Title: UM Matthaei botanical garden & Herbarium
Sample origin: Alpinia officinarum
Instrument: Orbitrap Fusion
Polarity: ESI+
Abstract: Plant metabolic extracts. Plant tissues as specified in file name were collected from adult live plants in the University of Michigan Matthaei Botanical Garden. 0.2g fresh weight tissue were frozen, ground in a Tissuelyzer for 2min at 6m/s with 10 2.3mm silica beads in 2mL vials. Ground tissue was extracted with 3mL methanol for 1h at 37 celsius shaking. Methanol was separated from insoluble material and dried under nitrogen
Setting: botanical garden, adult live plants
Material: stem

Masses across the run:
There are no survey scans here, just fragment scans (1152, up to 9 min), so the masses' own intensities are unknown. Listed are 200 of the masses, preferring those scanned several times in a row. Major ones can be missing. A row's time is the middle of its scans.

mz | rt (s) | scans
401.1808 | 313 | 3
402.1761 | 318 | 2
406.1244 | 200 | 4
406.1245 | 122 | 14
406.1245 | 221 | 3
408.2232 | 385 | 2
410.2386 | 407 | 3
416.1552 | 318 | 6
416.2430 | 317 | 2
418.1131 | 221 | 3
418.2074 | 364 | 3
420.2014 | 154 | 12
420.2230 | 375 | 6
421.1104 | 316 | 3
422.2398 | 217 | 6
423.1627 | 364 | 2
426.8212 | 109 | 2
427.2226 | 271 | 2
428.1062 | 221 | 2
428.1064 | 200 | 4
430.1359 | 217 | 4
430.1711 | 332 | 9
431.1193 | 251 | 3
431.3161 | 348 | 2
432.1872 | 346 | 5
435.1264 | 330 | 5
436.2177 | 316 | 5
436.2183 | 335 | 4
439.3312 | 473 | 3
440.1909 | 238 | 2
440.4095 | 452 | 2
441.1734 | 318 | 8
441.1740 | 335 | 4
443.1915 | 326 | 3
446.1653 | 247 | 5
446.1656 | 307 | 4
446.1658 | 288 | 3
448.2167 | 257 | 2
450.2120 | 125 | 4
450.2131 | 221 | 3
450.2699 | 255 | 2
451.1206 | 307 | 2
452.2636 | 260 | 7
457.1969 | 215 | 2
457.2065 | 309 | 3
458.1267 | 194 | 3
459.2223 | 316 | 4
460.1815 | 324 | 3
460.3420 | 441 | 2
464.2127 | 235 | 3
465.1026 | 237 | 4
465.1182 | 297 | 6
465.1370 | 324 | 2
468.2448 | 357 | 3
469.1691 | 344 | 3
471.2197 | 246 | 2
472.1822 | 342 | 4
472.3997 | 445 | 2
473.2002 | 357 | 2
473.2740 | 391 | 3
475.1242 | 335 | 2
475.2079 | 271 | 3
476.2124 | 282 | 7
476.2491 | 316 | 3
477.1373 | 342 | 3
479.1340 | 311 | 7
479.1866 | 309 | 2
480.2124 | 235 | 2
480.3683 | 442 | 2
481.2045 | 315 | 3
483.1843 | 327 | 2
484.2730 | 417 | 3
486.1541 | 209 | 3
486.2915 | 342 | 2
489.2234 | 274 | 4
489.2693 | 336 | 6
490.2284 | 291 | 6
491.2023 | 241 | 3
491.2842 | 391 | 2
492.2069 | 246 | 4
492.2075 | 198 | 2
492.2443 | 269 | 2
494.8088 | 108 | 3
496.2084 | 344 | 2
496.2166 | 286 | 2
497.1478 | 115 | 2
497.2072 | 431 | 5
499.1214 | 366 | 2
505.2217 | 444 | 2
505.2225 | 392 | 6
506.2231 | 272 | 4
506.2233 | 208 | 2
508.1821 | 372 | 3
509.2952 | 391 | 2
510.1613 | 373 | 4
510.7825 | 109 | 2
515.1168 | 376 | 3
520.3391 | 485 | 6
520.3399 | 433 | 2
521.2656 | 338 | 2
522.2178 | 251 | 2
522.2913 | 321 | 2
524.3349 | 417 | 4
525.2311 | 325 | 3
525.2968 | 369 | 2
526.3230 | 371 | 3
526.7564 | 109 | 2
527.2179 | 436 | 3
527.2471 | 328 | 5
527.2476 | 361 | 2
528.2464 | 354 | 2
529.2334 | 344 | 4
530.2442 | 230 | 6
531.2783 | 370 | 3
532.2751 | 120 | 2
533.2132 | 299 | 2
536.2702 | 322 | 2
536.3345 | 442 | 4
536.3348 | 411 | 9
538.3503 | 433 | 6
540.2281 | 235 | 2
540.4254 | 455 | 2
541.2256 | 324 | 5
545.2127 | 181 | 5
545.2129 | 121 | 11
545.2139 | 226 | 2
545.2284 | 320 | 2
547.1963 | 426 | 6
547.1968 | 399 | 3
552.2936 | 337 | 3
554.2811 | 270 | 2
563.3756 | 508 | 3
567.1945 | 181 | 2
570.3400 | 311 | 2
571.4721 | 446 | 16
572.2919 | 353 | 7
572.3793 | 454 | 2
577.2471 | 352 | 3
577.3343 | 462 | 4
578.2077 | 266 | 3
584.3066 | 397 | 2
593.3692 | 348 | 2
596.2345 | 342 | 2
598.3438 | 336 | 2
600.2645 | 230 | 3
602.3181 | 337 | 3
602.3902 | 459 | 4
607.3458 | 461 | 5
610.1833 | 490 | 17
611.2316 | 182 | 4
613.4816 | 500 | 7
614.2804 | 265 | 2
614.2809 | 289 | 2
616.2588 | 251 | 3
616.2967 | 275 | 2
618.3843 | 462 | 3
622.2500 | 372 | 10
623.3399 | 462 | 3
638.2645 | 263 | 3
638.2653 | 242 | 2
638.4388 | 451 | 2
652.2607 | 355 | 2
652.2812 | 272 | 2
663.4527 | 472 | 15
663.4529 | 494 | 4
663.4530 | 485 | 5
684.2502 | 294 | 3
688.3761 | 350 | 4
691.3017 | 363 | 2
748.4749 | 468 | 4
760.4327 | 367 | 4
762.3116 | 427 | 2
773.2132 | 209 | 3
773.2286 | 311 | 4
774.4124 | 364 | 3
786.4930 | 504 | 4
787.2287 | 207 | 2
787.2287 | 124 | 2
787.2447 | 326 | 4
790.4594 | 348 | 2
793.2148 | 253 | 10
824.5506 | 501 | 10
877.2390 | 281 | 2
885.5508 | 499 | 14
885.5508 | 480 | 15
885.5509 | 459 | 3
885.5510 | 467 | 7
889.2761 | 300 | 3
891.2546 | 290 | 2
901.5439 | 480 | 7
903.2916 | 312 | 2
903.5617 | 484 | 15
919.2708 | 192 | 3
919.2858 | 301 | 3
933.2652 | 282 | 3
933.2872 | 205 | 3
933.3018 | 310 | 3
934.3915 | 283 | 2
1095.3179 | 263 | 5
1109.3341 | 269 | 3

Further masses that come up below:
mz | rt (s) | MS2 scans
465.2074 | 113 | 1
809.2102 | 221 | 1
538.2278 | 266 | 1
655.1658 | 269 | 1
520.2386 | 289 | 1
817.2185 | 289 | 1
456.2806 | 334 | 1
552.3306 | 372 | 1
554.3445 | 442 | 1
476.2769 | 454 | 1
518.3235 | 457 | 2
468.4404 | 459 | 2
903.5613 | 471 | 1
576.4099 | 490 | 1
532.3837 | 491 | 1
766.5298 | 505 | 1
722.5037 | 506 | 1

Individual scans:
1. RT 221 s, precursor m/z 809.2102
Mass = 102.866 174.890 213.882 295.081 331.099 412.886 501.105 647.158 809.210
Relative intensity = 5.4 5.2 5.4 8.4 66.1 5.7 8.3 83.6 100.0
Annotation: [M+Na]+ of C34H42O21; a weak lead is COc1ccc(-c2oc3cc(OC4OC(CO)C(O)C(O)C4O)cc(O)c3c(=O)c2OC2OC(COC3OC(C)C(O)C(O)C3O)C(O)C(O)C2O)cc1O or something close to it. Confidence 0.52. Class: Flavonoids.
Fragment ions:
- m/z 295.081 C14H15O7+
- m/z 331.099 C12H20NaO9+
- m/z 647.158 C28H32NaO16+
- m/z 809.210 precursor
Structure candidates for C34H42O21 [M+Na]+, most likely first:
- COc1ccc(-c2oc3cc(OC4OC(CO)C(O)C(O)C4O)cc(O)c3c(=O)c2OC2OC(COC3OC(C)C(O)C(O)C3O)C(O)C(O)C2O)cc1O: 37%
- COc1cc(-c2oc3cc(OC4OC(CO)C(O)C(O)C4O)cc(O)c3c(=O)c2OC2OC(COC3OC(C)C(O)C(O)C3O)C(O)C(O)C2O)ccc1O: 15%
- COc1cc(-c2oc3cc(OC4OC(COC5OC(C)C(O)C(O)C5O)C(O)C(O)C4O)cc(O)c3c(=O)c2OC2OC(CO)C(O)C(O)C2O)ccc1O: 11%
- not listed: 37%

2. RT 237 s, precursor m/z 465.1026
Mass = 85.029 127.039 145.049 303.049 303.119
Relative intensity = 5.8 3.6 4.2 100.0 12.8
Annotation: Hyperoside, C21H20O12, [M+H]+, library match (level 2). SMILES O=c1c(OC2OC(CO)C(O)C(O)C2O)c(-c2ccc(O)c(O)c2)oc2cc(O)cc(O)c12 The spectrum does not separate it from Isoquercitroside (O=c1c(OC2OC(C(O)CO)C(O)C2O)c(-c2ccc(O)c(O)c2)oc2cc(O)cc(O)c12). Class: Flavonoids.
Fragment ions:
- m/z 85.029 C4H5O2+
- m/z 127.039 C6H7O3+
- m/z 145.049 C6H9O4+
- m/z 303.049 C15H11O7+

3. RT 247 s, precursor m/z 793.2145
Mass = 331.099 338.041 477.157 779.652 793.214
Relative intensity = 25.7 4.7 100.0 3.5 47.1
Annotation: Typhaneoside, COc1cc(-c2oc3cc(O)cc(O)c3c(=O)c2OC2OC(COC3OC(C)C(O)C(O)C3O)C(O)C(O)C2OC2OC(C)C(O)C(O)C2O)ccc1O or a close isomer (C34H42O20, [M+Na]+). Confidence 1.00. Class: Flavonoids.
Fragment ions:
- m/z 331.099 C12H20NaO9+
- m/z 477.157 C18H30NaO13+
- m/z 793.214 precursor

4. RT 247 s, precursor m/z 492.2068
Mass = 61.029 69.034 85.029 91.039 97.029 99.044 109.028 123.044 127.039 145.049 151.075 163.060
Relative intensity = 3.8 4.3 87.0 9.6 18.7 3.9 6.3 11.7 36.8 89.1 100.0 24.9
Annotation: [M+NH4]+ of C21H30O12; probably C=CCc1ccc(OC2OC(COC3OC(CO)C(O)C(O)C3O)C(O)C(O)C2O)c(O)c1 or a near isomer. Confidence 0.82. Class: Organooxygen compounds.
Fragment ions:
- m/z 69.034 C4H5O+
- m/z 85.029 C4H5O2+
- m/z 91.039 C3H7O3+
- m/z 97.029 C5H5O2+
- m/z 109.028 C6H5O2+
- m/z 123.044 C7H7O2+
- m/z 127.039 C6H7O3+
- m/z 145.049 C6H9O4+
- m/z 151.075 C9H11O2+
- m/z 163.060 C6H11O5+

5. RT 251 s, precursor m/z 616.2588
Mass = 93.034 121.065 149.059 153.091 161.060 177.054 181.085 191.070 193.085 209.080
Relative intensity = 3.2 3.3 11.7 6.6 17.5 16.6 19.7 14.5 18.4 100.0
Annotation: [M+NH4]+ of C28H38O14; a weak lead is COc1cc(C=CCO)cc(OC)c1OC(CO)C(O)c1cc(OC)c(OC2OC(CO)C(O)C(O)C2O)c(OC)c1 or something close to it. Confidence 0.52. Class: Lignan glycosides.
Fragment ions:
- m/z 149.059 C9H9O2+
- m/z 153.091 C9H13O2+
- m/z 161.060 C10H9O2+
- m/z 177.054 C10H9O3+
- m/z 181.085 C10H13O3+
- m/z 191.070 C11H11O3+
- m/z 193.085 C11H13O3+
- m/z 209.080 C11H13O4+
Structure candidates for C28H38O14 [M+NH4]+, most likely first:
- COc1cc(C=CCO)cc(OC)c1OC(CO)C(O)c1cc(OC)c(OC2OC(CO)C(O)C(O)C2O)c(OC)c1: 11%
- COc1cc(C(O)C(COC2OC(CO)C(O)C(O)C2O)Oc2c(OC)cc(C=CCO)cc2OC)cc(OC)c1O: 9%
- COc1cc(C(O)C(CO)Oc2c(OC)cc(C=CCOC3OC(CO)C(O)C(O)C3O)cc2OC)cc(OC)c1O: 4%
- COc1cc(C(O)C(COC2C(O)OC(CO)C(O)C2O)Oc2c(OC)cc(C=CCO)cc2OC)cc(OC)c1O: 3%
- not listed: 73%

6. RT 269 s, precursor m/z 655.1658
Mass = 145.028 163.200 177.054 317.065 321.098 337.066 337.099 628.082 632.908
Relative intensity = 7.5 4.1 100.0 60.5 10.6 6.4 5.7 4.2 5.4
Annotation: [M+H]+ of C32H30O15; a weak lead is isorhamnetin 3-O-(6"-O-feruloyl)-glucoside, COc1cc(C=CC(=O)OCC2OC(Oc3c(-c4ccc(O)c(OC)c4)oc4cc(O)cc(O)c4c3=O)C(O)C(O)C2O)ccc1O or something close to it. Confidence 0.52. Class: Flavonoids.
Fragment ions:
- m/z 145.028 C9H5O2+
- m/z 177.054 C10H9O3+
- m/z 317.065 C16H13O7+
- m/z 321.098 C16H17O7+
Structure candidates for C32H30O15 [M+H]+, most likely first:
- isorhamnetin 3-O-(6"-O-feruloyl)-glucoside, COc1cc(C=CC(=O)OCC2OC(Oc3c(-c4ccc(O)c(OC)c4)oc4cc(O)cc(O)c4c3=O)C(O)C(O)C2O)ccc1O: 39%
- COc1cc(O)c2c(=O)c(OC3OC(COC(=O)C=Cc4ccc(O)c(OC)c4)C(O)C(O)C3O)c(-c3ccc(O)c(O)c3)oc2c1 (in silico): 4%
- not listed: 57%

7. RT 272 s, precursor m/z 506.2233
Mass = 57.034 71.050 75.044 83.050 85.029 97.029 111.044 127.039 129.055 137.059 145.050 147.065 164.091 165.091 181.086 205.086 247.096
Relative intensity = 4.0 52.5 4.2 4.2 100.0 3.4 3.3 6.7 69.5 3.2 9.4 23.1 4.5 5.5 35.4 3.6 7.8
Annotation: [M+NH4]+ of C22H32O12; a weak lead is C=CCc1cc(OC)c(O)c(OC2OC(COC3OC(C)C(O)C(O)C3O)C(O)C(O)C2O)c1 or something close to it. Confidence 0.51. Class: Organooxygen compounds.
Fragment ions:
- m/z 57.034 C3H5O+
- m/z 71.050 C4H7O+
- m/z 75.044 C3H7O2+
- m/z 83.050 C5H7O+
- m/z 85.029 C4H5O2+
- m/z 127.039 C6H7O3+
- m/z 129.055 C6H9O3+
- m/z 145.050 C6H9O4+
- m/z 147.065 C6H11O4+
- m/z 164.091 C6H14NO4+
- m/z 165.091 C10H13O2+
- m/z 181.086 C10H13O3+
- m/z 247.096 C14H15O4+
Structure candidates for C22H32O12 [M+NH4]+, most likely first:
- C=CCc1cc(OC)c(O)c(OC2OC(COC3OC(C)C(O)C(O)C3O)C(O)C(O)C2O)c1: 19%
- COc1cc(C=CCO)ccc1OC1OC(COC2OC(C)C(O)C(O)C2O)C(O)C(O)C1O: 3%
- not listed: 78%

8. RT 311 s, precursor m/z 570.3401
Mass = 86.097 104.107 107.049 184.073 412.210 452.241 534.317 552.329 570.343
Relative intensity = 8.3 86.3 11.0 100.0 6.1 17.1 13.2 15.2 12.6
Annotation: A weak lead: LPC 18:1;O3, C26H52NO10P, [M+H]+. Confidence 0.94.
Fragment ions:
- m/z 86.097 C5H12N+
- m/z 104.107 C5H14NO+
- m/z 107.049 C7H7O+
- m/z 184.073 C5H15NO4P+
- m/z 412.210 C17H35NO8P+
- m/z 452.241 C20H39NO8P+
- m/z 534.317 C26H49NO8P+
- m/z 552.329 C26H51NO9P+
- m/z 570.343 precursor

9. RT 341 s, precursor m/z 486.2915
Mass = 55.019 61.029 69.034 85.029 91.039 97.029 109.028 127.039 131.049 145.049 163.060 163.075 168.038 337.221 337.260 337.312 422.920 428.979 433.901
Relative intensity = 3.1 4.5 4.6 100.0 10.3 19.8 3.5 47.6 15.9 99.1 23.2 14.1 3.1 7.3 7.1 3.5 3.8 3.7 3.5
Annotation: [M+NH4]+ of C21H40O11; a weak lead is CCCCCCCCCOC1OC(CO)C(OC2OC(CO)C(O)C(O)C2O)C(O)C1O or something close to it. Confidence 0.51. Class: Fatty Acyls.
Fragment ions:
- m/z 61.029 C2H5O2+
- m/z 69.034 C4H5O+
- m/z 85.029 C4H5O2+
- m/z 91.039 C3H7O3+
- m/z 97.029 C5H5O2+
- m/z 127.039 C6H7O3+
- m/z 131.049 C9H7O+
- m/z 145.049 C6H9O4+
- m/z 163.060 C6H11O5+
- m/z 163.075 C10H11O2+
- m/z 337.221 C16H33O7+
Structure candidates for C21H40O11 [M+NH4]+, most likely first:
- CCCCCCCCCOC1OC(CO)C(OC2OC(CO)C(O)C(O)C2O)C(O)C1O: 14%
- not listed: 86%

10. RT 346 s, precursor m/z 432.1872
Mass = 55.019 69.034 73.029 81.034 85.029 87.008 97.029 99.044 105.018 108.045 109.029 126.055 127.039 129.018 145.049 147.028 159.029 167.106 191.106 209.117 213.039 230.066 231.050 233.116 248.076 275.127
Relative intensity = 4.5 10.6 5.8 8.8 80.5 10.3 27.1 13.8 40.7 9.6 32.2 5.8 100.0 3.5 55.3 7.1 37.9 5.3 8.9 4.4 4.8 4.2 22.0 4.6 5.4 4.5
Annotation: [M+NH4]+ of C19H26O10; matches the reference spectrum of Cc1cc(OC2OC(COC(=O)CC(=O)O)C(O)C(O)C2O)c(C(C)C)cc1O. Regioisomers cannot be ruled out by MS2. (Lipids and lipid-like molecules > Prenol lipids).
Fragment ions:
- m/z 55.019 C3H3O+
- m/z 69.034 C4H5O+
- m/z 73.029 C3H5O2+
- m/z 81.034 C5H5O+
- m/z 85.029 C4H5O2+
- m/z 87.008 C3H3O3+
- m/z 97.029 C5H5O2+
- m/z 99.044 C5H7O2+
- m/z 105.018 C3H5O4+
- m/z 108.045 C6H6NO+
- m/z 109.029 C6H5O2+
- m/z 126.055 C6H8NO2+
- m/z 127.039 C6H7O3+
- m/z 129.018 C5H5O4+
- m/z 145.049 C6H9O4+
- m/z 147.028 C5H7O5+
- m/z 159.029 C6H7O5+
- m/z 191.106 C12H15O2+
- m/z 213.039 C9H9O6+
- m/z 230.066 C9H12NO6+
- m/z 231.050 C9H11O7+

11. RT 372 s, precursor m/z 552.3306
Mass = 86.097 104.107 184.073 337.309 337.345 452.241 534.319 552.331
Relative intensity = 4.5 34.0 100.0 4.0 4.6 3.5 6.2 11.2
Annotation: A weak lead: LPC 18:2;O2, C26H50NO9P, [M+H]+. Confidence 0.89.
Fragment ions:
- m/z 86.097 C5H12N+
- m/z 104.107 C5H14NO+
- m/z 184.073 C5H15NO4P+
- m/z 337.345 C23H45O+
- m/z 534.319 C26H49NO8P+
- m/z 552.331 precursor

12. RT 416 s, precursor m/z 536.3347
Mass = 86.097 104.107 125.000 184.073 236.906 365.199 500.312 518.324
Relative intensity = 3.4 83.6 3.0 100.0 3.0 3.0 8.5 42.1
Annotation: A weak lead: LPC 18:2;O, C26H50NO8P, [M+H]+. Confidence 0.95.
Fragment ions:
- m/z 104.107 C5H14NO+
- m/z 184.073 C5H15NO4P+
- m/z 500.312 C26H47NO6P+
- m/z 518.324 C26H49NO7P+

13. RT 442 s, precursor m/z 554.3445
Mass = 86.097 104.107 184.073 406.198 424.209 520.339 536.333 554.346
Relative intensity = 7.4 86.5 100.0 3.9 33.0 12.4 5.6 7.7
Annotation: A weak lead: PC 18:0;O, C26H52NO9P, [M+H]+. Confidence 0.90.
Fragment ions:
- m/z 86.097 C5H12N+
- m/z 104.107 C5H14NO+
- m/z 184.073 C5H15NO4P+
- m/z 424.209 C18H35NO8P+
- m/z 536.333 C26H51NO8P+
- m/z 554.346 precursor

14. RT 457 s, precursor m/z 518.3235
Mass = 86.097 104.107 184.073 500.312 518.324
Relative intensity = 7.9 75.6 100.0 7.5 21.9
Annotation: lysophosphatidylcholine; LPC 18:3; C26H48NO7P; [M+H]+.
Fragment ions:
- m/z 86.097 C5H12N+
- m/z 104.107 C5H14NO+
- m/z 184.073 C5H15NO4P+
- m/z 500.312 C26H47NO6P+
- m/z 518.324 precursor

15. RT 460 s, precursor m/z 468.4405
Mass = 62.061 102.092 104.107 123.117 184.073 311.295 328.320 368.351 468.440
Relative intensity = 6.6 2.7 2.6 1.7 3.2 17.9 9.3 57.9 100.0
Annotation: [M+H]+ of C29H57NO3; probably CCCCCCCCCCCCCCCCCC(=O)OCCN1C(C)(C)CC(O)CC1(C)C or a near isomer. Confidence 0.73. Class: Fatty Acyls.
Fragment ions:
- m/z 62.061 C2H8NO+
- m/z 102.092 C5H12NO+
- m/z 104.107 C5H14NO+
- m/z 311.295 C20H39O2+
- m/z 328.320 C20H42NO2+
- m/z 368.351 C23H46NO2+
- m/z 468.440 precursor

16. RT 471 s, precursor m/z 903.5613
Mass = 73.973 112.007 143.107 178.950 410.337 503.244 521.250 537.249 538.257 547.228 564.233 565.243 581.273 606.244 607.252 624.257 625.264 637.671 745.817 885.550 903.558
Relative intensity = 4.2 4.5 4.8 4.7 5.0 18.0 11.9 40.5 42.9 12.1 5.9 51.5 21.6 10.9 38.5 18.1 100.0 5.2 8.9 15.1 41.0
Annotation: [M+H]+ of C55H74N4O7; a weak lead is C=Cc1c(C)c2cc3nc(c4c5nc(cc6[nH]c(cc1[nH]2)c(C)c6CC)C(C)=C5C(=O)OC4(O)C(=O)OC)C(CCC(=O)OCC=C(C)CCCC(C)CCCC(C)CCCC(C)C)C3C or something close to it. Confidence 0.62. Class: Tetrapyrroles and derivatives.
Fragment ions:
- m/z 143.107 C8H15O2+
- m/z 410.337 C23H44N3O3+
- m/z 537.249 C32H33N4O4+
- m/z 538.257 C29H36N3O7+
- m/z 565.243 C33H33N4O5+
- m/z 624.257 C35H36N4O7+•
- m/z 625.264 C35H37N4O7+
- m/z 885.550 C55H73N4O6+
- m/z 903.558 precursor

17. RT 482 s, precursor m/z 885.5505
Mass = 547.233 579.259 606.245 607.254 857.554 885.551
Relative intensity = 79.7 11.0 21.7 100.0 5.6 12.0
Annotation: [M+H]+ of C55H72N4O6; a weak lead is Pheophytin-b, C=Cc1c(C)c2cc3nc(c4c5[nH]c(cc6nc(cc1[nH]2)C(C=O)=C6CC)c(C)c5C(=O)C4C(=O)OC)C(CCC(=O)OCC=C(C)CCCC(C)CCCC(C)CCCC(C)C)C3C or something close to it. Confidence 0.67. Class: Tetrapyrroles and derivatives.
Fragment ions:
- m/z 547.233 C33H31N4O4+
- m/z 579.259 C34H35N4O5+
- m/z 606.245 C35H34N4O6+•
- m/z 607.254 C35H35N4O6+
- m/z 885.551 precursor

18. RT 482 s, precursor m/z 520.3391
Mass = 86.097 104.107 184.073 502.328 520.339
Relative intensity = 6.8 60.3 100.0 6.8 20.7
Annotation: Fragments are those of a lysophosphatidylcholine. Mass fits LPC 18:2, C26H50NO7P, as [M+H]+.
Fragment ions:
- m/z 86.097 C5H12N+
- m/z 104.107 C5H14NO+
- m/z 184.073 C5H15NO4P+
- m/z 502.328 C26H49NO6P+
- m/z 520.339 precursor

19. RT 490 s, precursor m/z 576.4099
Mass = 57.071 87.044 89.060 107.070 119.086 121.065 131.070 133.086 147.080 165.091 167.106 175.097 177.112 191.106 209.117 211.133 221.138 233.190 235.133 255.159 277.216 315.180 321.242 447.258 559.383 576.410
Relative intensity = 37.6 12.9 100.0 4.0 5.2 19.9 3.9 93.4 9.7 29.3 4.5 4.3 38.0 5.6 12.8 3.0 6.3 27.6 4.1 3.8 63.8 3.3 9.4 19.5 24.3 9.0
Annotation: Tentatively Anapoe-X-114, CC(C)(C)CC(C)(C)c1ccc(OCCOCCOCCOCCOCCOCCOCCOCCO)cc1 (C30H54O9, [M+NH4]+). Confidence 0.54.
Fragment ions:
- m/z 57.071 C4H9+
- m/z 87.044 C4H7O2+
- m/z 89.060 C4H9O2+
- m/z 119.086 C9H11+
- m/z 121.065 C8H9O+
- m/z 133.086 C6H13O3+
- m/z 147.080 C10H11O+
- m/z 165.091 C10H13O2+
- m/z 167.106 C10H15O2+
- m/z 175.097 C8H15O4+
- m/z 177.112 C8H17O4+
- m/z 191.106 C12H15O2+
- m/z 209.117 C12H17O3+
- m/z 221.138 C10H21O5+
- m/z 233.190 C16H25O+
- m/z 235.133 C14H19O3+
- m/z 277.216 C18H29O2+
- m/z 447.258 C22H39O9+
- m/z 559.383 C30H55O9+
- m/z 576.410 precursor
Structure candidates for C30H54O9 [M+NH4]+, most likely first:
- Anapoe-X-114, CC(C)(C)CC(C)(C)c1ccc(OCCOCCOCCOCCOCCOCCOCCOCCO)cc1: 54%
- CCCCCCCCc1ccc(OCCOCCOCCOCCOCCOCCOCCOCCO)cc1: 11%
- not listed: 35%

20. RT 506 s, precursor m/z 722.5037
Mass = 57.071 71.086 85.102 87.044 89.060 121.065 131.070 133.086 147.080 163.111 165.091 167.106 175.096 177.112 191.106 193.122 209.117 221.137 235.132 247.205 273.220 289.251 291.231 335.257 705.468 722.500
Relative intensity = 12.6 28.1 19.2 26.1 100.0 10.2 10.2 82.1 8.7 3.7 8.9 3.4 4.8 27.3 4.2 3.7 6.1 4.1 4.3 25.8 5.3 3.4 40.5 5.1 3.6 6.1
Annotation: [M+NH4]+ of C37H68O12; a weak lead is CCCCCCCCCc1ccc(OCCOCCOCCOCCOCCOCCOCCOCCOCCOCCOCCO)cc1 or something close to it. Confidence 0.53. Class: Phenol ethers.
Fragment ions:
- m/z 57.071 C4H9+
- m/z 71.086 C5H11+
- m/z 85.102 C6H13+
- m/z 87.044 C4H7O2+
- m/z 89.060 C4H9O2+
- m/z 121.065 C8H9O+
- m/z 131.070 C6H11O3+
- m/z 133.086 C6H13O3+
- m/z 147.080 C10H11O+
- m/z 165.091 C10H13O2+
- m/z 175.096 C8H15O4+
- m/z 177.112 C8H17O4+
- m/z 191.106 C12H15O2+
- m/z 209.117 C12H17O3+
- m/z 235.132 C14H19O3+
- m/z 247.205 C17H27O+
- m/z 273.220 C19H29O+
- m/z 291.231 C19H31O2+
- m/z 722.500 precursor
Structure candidates for C37H68O12 [M+NH4]+, most likely first:
- CCCCCCCCCc1ccc(OCCOCCOCCOCCOCCOCCOCCOCCOCCOCCOCCO)cc1: 37%
- CCCCCCC(C)(C)c1ccc(OCCOCCOCCOCCOCCOCCOCCOCCOCCOCCOCCO)cc1: 11%
- CCC(C)CCC(CC)c1ccc(OCCOCCOCCOCCOCCOCCOCCOCCOCCOCCOCCO)cc1: 6%
- not listed: 46%

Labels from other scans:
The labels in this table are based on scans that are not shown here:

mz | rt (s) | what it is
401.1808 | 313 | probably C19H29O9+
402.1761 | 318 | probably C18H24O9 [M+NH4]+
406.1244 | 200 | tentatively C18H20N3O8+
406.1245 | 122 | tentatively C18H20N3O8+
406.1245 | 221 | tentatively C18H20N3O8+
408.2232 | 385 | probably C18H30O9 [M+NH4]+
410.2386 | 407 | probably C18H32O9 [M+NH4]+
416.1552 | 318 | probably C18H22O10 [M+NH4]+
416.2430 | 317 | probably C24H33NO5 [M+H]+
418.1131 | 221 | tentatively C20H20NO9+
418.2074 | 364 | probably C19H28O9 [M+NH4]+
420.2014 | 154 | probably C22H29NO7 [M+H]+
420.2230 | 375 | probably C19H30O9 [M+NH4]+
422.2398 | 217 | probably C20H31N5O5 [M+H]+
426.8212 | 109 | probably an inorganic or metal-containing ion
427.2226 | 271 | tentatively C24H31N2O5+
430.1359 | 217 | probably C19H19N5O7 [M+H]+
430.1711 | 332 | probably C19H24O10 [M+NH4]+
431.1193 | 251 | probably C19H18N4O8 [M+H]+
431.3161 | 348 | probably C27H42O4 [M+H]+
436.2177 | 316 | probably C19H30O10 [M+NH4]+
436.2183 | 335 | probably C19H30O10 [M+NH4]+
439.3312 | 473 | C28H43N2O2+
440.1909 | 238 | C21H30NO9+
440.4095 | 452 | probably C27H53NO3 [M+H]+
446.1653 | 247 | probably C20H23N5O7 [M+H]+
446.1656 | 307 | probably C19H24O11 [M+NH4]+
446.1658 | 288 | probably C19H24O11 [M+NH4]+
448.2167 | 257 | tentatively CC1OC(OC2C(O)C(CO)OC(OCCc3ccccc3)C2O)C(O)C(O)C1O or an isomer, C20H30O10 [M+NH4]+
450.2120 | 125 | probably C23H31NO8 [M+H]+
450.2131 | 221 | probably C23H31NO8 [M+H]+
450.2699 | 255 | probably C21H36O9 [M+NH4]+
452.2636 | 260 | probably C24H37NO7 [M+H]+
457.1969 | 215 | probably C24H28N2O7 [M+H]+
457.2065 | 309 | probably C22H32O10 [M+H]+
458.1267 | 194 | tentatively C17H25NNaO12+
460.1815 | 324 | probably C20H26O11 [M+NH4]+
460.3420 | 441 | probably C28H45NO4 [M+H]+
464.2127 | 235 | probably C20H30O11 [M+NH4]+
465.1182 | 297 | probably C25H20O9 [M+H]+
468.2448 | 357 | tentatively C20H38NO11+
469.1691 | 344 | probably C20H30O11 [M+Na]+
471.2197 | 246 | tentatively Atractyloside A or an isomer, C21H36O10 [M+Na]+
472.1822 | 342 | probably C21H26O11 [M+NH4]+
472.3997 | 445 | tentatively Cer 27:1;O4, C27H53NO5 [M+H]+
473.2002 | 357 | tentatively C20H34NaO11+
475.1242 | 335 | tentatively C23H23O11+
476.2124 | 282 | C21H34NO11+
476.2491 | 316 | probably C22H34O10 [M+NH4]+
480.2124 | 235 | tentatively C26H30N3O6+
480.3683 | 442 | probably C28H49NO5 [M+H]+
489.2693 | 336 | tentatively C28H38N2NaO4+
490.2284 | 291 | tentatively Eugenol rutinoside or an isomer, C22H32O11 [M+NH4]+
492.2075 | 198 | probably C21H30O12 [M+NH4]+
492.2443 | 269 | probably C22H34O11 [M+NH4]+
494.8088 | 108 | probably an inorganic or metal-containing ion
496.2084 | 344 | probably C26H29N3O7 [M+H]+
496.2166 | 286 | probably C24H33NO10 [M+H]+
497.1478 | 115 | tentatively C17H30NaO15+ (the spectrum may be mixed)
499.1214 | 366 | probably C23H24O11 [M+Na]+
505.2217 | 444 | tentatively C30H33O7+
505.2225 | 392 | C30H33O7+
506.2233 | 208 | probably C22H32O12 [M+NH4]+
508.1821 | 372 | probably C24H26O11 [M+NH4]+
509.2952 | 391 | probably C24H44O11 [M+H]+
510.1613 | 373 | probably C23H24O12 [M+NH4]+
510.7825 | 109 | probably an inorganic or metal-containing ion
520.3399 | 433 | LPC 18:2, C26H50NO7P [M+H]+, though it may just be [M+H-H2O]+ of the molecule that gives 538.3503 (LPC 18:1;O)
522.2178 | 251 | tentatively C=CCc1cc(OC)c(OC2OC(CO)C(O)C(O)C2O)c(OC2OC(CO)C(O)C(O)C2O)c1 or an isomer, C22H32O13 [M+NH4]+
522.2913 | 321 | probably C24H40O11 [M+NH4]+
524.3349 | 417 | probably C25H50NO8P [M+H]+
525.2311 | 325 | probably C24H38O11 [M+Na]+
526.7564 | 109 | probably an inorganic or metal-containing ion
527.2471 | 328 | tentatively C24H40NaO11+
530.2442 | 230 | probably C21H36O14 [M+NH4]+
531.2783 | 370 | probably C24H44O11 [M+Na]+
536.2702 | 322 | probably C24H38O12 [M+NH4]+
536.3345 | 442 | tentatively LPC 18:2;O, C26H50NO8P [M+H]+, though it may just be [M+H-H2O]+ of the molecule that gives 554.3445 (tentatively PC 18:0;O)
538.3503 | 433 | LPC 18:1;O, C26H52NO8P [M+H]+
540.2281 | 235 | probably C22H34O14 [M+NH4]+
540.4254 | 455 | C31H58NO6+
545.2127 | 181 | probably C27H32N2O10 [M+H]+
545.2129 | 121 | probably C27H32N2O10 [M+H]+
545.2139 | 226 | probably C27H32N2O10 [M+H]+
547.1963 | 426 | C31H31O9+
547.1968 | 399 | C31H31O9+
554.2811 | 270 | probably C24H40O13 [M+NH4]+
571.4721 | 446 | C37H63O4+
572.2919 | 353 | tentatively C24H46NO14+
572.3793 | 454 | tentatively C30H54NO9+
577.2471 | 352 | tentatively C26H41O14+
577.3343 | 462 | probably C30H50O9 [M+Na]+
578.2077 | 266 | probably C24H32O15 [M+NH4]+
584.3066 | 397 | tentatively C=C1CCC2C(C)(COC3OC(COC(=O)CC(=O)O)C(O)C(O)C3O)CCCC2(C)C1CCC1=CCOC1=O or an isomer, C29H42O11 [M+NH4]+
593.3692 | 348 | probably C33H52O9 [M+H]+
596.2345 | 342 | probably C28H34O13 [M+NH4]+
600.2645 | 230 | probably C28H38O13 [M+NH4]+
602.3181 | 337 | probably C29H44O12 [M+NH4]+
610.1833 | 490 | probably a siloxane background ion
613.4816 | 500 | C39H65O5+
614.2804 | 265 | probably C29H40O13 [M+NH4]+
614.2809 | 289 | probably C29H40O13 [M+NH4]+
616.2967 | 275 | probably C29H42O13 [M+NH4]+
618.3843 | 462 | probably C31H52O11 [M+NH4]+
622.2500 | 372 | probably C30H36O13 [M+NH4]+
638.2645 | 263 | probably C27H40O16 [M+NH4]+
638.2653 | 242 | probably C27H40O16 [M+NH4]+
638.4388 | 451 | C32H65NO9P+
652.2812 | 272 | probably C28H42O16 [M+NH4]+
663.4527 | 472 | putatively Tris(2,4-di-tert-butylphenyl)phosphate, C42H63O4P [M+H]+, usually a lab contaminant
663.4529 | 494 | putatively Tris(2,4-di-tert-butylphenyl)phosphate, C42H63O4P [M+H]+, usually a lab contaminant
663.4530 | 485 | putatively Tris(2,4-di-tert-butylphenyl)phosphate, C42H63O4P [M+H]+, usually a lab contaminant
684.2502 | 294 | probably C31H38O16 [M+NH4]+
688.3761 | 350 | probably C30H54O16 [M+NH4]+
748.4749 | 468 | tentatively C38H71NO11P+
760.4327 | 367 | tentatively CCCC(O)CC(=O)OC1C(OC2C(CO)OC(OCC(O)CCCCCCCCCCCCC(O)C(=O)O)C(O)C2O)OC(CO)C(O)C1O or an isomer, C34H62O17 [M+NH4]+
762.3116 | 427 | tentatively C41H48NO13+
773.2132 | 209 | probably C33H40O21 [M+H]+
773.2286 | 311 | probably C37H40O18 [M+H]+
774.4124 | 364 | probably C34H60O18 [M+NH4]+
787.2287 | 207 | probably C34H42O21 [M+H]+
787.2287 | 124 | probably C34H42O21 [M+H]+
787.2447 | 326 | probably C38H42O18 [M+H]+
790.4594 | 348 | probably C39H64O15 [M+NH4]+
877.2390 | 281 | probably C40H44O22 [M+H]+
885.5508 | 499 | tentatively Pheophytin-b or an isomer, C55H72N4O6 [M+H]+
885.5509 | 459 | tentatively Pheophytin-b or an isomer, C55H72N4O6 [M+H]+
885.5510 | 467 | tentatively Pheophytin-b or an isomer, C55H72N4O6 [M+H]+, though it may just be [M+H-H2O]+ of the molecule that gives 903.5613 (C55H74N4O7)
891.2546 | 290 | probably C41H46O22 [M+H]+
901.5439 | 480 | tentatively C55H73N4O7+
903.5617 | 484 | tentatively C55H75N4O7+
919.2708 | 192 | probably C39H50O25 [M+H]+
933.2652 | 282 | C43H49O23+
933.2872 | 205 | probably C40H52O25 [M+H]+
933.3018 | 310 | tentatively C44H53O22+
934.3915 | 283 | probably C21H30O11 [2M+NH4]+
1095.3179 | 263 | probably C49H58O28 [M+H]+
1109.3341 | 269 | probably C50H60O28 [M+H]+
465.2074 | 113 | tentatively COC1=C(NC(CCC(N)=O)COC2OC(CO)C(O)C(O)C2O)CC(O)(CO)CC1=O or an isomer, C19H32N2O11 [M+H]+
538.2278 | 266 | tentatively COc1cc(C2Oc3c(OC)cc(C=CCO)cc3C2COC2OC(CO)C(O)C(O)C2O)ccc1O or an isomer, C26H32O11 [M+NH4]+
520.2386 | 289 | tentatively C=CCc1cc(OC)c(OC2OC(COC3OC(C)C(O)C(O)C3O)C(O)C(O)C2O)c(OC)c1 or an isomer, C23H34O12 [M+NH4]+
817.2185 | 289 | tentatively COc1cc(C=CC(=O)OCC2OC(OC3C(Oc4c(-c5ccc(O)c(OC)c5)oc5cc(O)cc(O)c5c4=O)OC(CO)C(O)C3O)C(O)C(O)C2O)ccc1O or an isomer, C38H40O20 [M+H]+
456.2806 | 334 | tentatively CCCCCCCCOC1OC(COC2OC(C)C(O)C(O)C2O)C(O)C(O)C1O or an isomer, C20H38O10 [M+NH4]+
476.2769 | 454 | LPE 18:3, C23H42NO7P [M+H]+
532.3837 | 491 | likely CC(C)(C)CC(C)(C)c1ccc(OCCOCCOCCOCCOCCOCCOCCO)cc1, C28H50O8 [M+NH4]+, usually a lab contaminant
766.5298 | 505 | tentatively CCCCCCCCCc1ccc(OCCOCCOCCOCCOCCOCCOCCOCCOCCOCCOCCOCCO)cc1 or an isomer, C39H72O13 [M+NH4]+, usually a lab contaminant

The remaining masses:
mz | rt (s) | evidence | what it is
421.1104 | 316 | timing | probably [M+Na]+ of the molecule that gives 416.1552 (C18H22O10)
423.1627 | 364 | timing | probably [M+Na]+ of the molecule that gives 418.2074 (C19H28O9)
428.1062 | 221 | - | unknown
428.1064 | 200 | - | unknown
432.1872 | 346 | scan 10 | putatively Cc1cc(OC2OC(COC(=O)CC(=O)O)C(O)C(O)C2O)c(C(C)C)cc1O or an isomer, C19H26O10 [M+NH4]+
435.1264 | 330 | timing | probably [M+Na]+ of the molecule that gives 430.1711 (C19H24O10)
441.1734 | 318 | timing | probably [M+Na]+ of the molecule that gives 436.2177 (C19H30O10)
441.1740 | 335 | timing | probably [M+Na]+ of the molecule that gives 436.2183 (C19H30O10)
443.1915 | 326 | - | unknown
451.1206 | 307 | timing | probably [M+Na]+ of the molecule that gives 446.1656 (C19H24O11)
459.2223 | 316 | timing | probably [M+H]+ of the molecule that gives 476.2491 (C22H34O10)
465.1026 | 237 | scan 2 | putatively Hyperoside or an isomer, C21H20O12 [M+H]+
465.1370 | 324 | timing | probably [M+Na]+ of the molecule that gives 460.1815 (C20H26O11)
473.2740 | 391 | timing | probably [M+H-2H2O]+ of the molecule that gives 509.2952 (C24H44O11)
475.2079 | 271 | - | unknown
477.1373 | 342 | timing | probably [M+Na]+ of the molecule that gives 472.1822 (C21H26O11)
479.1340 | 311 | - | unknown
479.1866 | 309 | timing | probably [M+Na]+ of the molecule that gives 457.2065 (C22H32O10)
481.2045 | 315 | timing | probably [M+Na]+ of the molecule that gives 476.2491 (C22H34O10)
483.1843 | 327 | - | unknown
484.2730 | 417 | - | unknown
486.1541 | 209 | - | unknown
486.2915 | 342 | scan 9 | tentatively CCCCCCCCCOC1OC(CO)C(OC2OC(CO)C(O)C(O)C2O)C(O)C1O or an isomer, C21H40O11 [M+NH4]+
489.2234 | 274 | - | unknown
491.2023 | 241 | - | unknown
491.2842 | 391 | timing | probably [M+H-H2O]+ of the molecule that gives 509.2952 (C24H44O11)
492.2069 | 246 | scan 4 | likely C=CCc1ccc(OC2OC(COC3OC(CO)C(O)C(O)C3O)C(O)C(O)C2O)c(O)c1 or an isomer, C21H30O12 [M+NH4]+
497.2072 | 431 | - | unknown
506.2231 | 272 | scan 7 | tentatively C=CCc1cc(OC)c(O)c(OC2OC(COC3OC(C)C(O)C(O)C3O)C(O)C(O)C2O)c1 or an isomer, C22H32O12 [M+NH4]+
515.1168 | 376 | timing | probably [M+Na]+ of the molecule that gives 510.1613 (C23H24O12)
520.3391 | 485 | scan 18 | LPC 18:2, C26H50NO7P [M+H]+
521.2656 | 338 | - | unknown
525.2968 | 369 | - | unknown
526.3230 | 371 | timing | probably [M+NH4]+ of the molecule that gives 531.2783 (C24H44O11)
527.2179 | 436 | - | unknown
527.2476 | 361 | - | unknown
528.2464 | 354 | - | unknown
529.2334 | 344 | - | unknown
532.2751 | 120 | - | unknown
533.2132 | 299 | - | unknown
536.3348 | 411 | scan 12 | tentatively LPC 18:2;O, C26H50NO8P [M+H]+
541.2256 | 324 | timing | probably [M+Na]+ of the molecule that gives 536.2702 (C24H38O12)
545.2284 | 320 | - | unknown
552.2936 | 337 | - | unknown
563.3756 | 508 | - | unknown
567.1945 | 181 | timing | probably [M+Na]+ of the molecule that gives 545.2127 (C27H32N2O10)
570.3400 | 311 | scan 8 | tentatively LPC 18:1;O3, C26H52NO10P [M+H]+
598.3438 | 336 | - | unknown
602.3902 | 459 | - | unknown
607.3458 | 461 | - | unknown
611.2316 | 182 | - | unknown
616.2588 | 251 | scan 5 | tentatively COc1cc(C=CCO)cc(OC)c1OC(CO)C(O)c1cc(OC)c(OC2OC(CO)C(O)C(O)C2O)c(OC)c1 or an isomer, C28H38O14 [M+NH4]+
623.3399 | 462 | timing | probably [M+Na]+ of the molecule that gives 618.3843 (C31H52O11)
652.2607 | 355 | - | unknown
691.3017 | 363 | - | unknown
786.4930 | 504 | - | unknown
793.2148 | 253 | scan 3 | Typhaneoside or an isomer, C34H42O20 [M+Na]+
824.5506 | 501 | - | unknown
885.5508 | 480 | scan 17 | tentatively Pheophytin-b or an isomer, C55H72N4O6 [M+H]+
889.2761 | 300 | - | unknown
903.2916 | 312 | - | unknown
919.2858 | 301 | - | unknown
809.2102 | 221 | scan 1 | tentatively COc1ccc(-c2oc3cc(OC4OC(CO)C(O)C(O)C4O)cc(O)c3c(=O)c2OC2OC(COC3OC(C)C(O)C(O)C3O)C(O)C(O)C2O)cc1O or an isomer, C34H42O21 [M+Na]+
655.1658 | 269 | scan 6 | tentatively isorhamnetin 3-O-(6"-O-feruloyl)-glucoside or an isomer, C32H30O15 [M+H]+
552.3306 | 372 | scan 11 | tentatively LPC 18:2;O2, C26H50NO9P [M+H]+
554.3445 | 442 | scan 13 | tentatively PC 18:0;O, C26H52NO9P [M+H]+
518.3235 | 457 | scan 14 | LPC 18:3, C26H48NO7P [M+H]+
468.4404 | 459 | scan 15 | likely CCCCCCCCCCCCCCCCCC(=O)OCCN1C(C)(C)CC(O)CC1(C)C or an isomer, C29H57NO3 [M+H]+, usually a lab contaminant
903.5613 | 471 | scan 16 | tentatively C=Cc1c(C)c2cc3nc(c4c5nc(cc6[nH]c(cc1[nH]2)c(C)c6CC)C(C)=C5C(=O)OC4(O)C(=O)OC)C(CCC(=O)OCC=C(C)CCCC(C)CCCC(C)CCCC(C)C)C3C or an isomer, C55H74N4O7 [M+H]+
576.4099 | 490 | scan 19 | tentatively Anapoe-X-114, C30H54O9 [M+NH4]+, usually a lab contaminant
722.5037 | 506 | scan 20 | tentatively CCCCCCCCCc1ccc(OCCOCCOCCOCCOCCOCCOCCOCCOCCOCCOCCO)cc1 or an isomer, C37H68O12 [M+NH4]+, usually a lab contaminant

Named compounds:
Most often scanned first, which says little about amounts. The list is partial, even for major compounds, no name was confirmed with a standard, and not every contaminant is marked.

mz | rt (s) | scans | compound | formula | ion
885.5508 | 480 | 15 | tentatively Pheophytin-b or an isomer | C55H72N4O6 | [M+H]+
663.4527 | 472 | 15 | putatively Tris(2,4-di-tert-butylphenyl)phosphate, usually a lab contaminant | C42H63O4P | [M+H]+
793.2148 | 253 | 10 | Typhaneoside or an isomer | C34H42O20 | [M+Na]+
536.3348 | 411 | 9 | tentatively LPC 18:2;O | C26H50NO8P | [M+H]+
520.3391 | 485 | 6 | LPC 18:2 | C26H50NO7P | [M+H]+
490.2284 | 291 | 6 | tentatively Eugenol rutinoside or an isomer | C22H32O11 | [M+NH4]+
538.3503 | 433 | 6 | LPC 18:1;O | C26H52NO8P | [M+H]+
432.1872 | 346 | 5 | putatively Cc1cc(OC2OC(COC(=O)CC(=O)O)C(O)C(O)C2O)c(C(C)C)cc1O or an isomer | C19H26O10 | [M+NH4]+
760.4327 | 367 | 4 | tentatively CCCC(O)CC(=O)OC1C(OC2C(CO)OC(OCC(O)CCCCCCCCCCCCC(O)C(=O)O)C(O)C2O)OC(CO)C(O)C1O or an isomer | C34H62O17 | [M+NH4]+
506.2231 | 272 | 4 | tentatively C=CCc1cc(OC)c(O)c(OC2OC(COC3OC(C)C(O)C(O)C3O)C(O)C(O)C2O)c1 or an isomer | C22H32O12 | [M+NH4]+
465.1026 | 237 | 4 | putatively Hyperoside or an isomer | C21H20O12 | [M+H]+
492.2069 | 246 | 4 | likely C=CCc1ccc(OC2OC(COC3OC(CO)C(O)C(O)C3O)C(O)C(O)C2O)c(O)c1 or an isomer | C21H30O12 | [M+NH4]+
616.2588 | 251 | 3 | tentatively COc1cc(C=CCO)cc(OC)c1OC(CO)C(O)c1cc(OC)c(OC2OC(CO)C(O)C(O)C2O)c(OC)c1 or an isomer | C28H38O14 | [M+NH4]+
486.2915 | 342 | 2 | tentatively CCCCCCCCCOC1OC(CO)C(OC2OC(CO)C(O)C(O)C2O)C(O)C1O or an isomer | C21H40O11 | [M+NH4]+
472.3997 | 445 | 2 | tentatively Cer 27:1;O4 | C27H53NO5 | [M+H]+
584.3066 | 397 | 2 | tentatively C=C1CCC2C(C)(COC3OC(COC(=O)CC(=O)O)C(O)C(O)C3O)CCCC2(C)C1CCC1=CCOC1=O or an isomer | C29H42O11 | [M+NH4]+
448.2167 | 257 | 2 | tentatively CC1OC(OC2C(O)C(CO)OC(OCCc3ccccc3)C2O)C(O)C(O)C1O or an isomer | C20H30O10 | [M+NH4]+
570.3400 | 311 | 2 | tentatively LPC 18:1;O3 | C26H52NO10P | [M+H]+
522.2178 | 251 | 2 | tentatively C=CCc1cc(OC)c(OC2OC(CO)C(O)C(O)C2O)c(OC2OC(CO)C(O)C(O)C2O)c1 or an isomer | C22H32O13 | [M+NH4]+
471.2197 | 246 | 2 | tentatively Atractyloside A or an isomer | C21H36O10 | [M+Na]+
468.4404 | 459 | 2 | likely CCCCCCCCCCCCCCCCCC(=O)OCCN1C(C)(C)CC(O)CC1(C)C or an isomer, usually a lab contaminant | C29H57NO3 | [M+H]+
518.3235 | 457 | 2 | LPC 18:3 | C26H48NO7P | [M+H]+
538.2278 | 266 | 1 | tentatively COc1cc(C2Oc3c(OC)cc(C=CCO)cc3C2COC2OC(CO)C(O)C(O)C2O)ccc1O or an isomer | C26H32O11 | [M+NH4]+
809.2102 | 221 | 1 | tentatively COc1ccc(-c2oc3cc(OC4OC(CO)C(O)C(O)C4O)cc(O)c3c(=O)c2OC2OC(COC3OC(C)C(O)C(O)C3O)C(O)C(O)C2O)cc1O or an isomer | C34H42O21 | [M+Na]+
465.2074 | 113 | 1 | tentatively COC1=C(NC(CCC(N)=O)COC2OC(CO)C(O)C(O)C2O)CC(O)(CO)CC1=O or an isomer | C19H32N2O11 | [M+H]+
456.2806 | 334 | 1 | tentatively CCCCCCCCOC1OC(COC2OC(C)C(O)C(O)C2O)C(O)C(O)C1O or an isomer | C20H38O10 | [M+NH4]+
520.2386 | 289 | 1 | tentatively C=CCc1cc(OC)c(OC2OC(COC3OC(C)C(O)C(O)C3O)C(O)C(O)C2O)c(OC)c1 or an isomer | C23H34O12 | [M+NH4]+
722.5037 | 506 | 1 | tentatively CCCCCCCCCc1ccc(OCCOCCOCCOCCOCCOCCOCCOCCOCCOCCOCCO)cc1 or an isomer, usually a lab contaminant | C37H68O12 | [M+NH4]+
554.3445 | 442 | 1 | tentatively PC 18:0;O | C26H52NO9P | [M+H]+
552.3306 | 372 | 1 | tentatively LPC 18:2;O2 | C26H50NO9P | [M+H]+
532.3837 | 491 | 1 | likely CC(C)(C)CC(C)(C)c1ccc(OCCOCCOCCOCCOCCOCCOCCO)cc1, usually a lab contaminant | C28H50O8 | [M+NH4]+
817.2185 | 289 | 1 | tentatively COc1cc(C=CC(=O)OCC2OC(OC3C(Oc4c(-c5ccc(O)c(OC)c5)oc5cc(O)cc(O)c5c4=O)OC(CO)C(O)C3O)C(O)C(O)C2O)ccc1O or an isomer | C38H40O20 | [M+H]+
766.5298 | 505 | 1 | tentatively CCCCCCCCCc1ccc(OCCOCCOCCOCCOCCOCCOCCOCCOCCOCCOCCOCCO)cc1 or an isomer, usually a lab contaminant | C39H72O13 | [M+NH4]+
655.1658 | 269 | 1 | tentatively isorhamnetin 3-O-(6"-O-feruloyl)-glucoside or an isomer | C32H30O15 | [M+H]+
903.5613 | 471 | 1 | tentatively C=Cc1c(C)c2cc3nc(c4c5nc(cc6[nH]c(cc1[nH]2)c(C)c6CC)C(C)=C5C(=O)OC4(O)C(=O)OC)C(CCC(=O)OCC=C(C)CCCC(C)CCCC(C)CCCC(C)C)C3C or an isomer | C55H74N4O7 | [M+H]+
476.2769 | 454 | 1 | LPE 18:3 | C23H42NO7P | [M+H]+
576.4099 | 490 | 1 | tentatively Anapoe-X-114, usually a lab contaminant | C30H54O9 | [M+NH4]+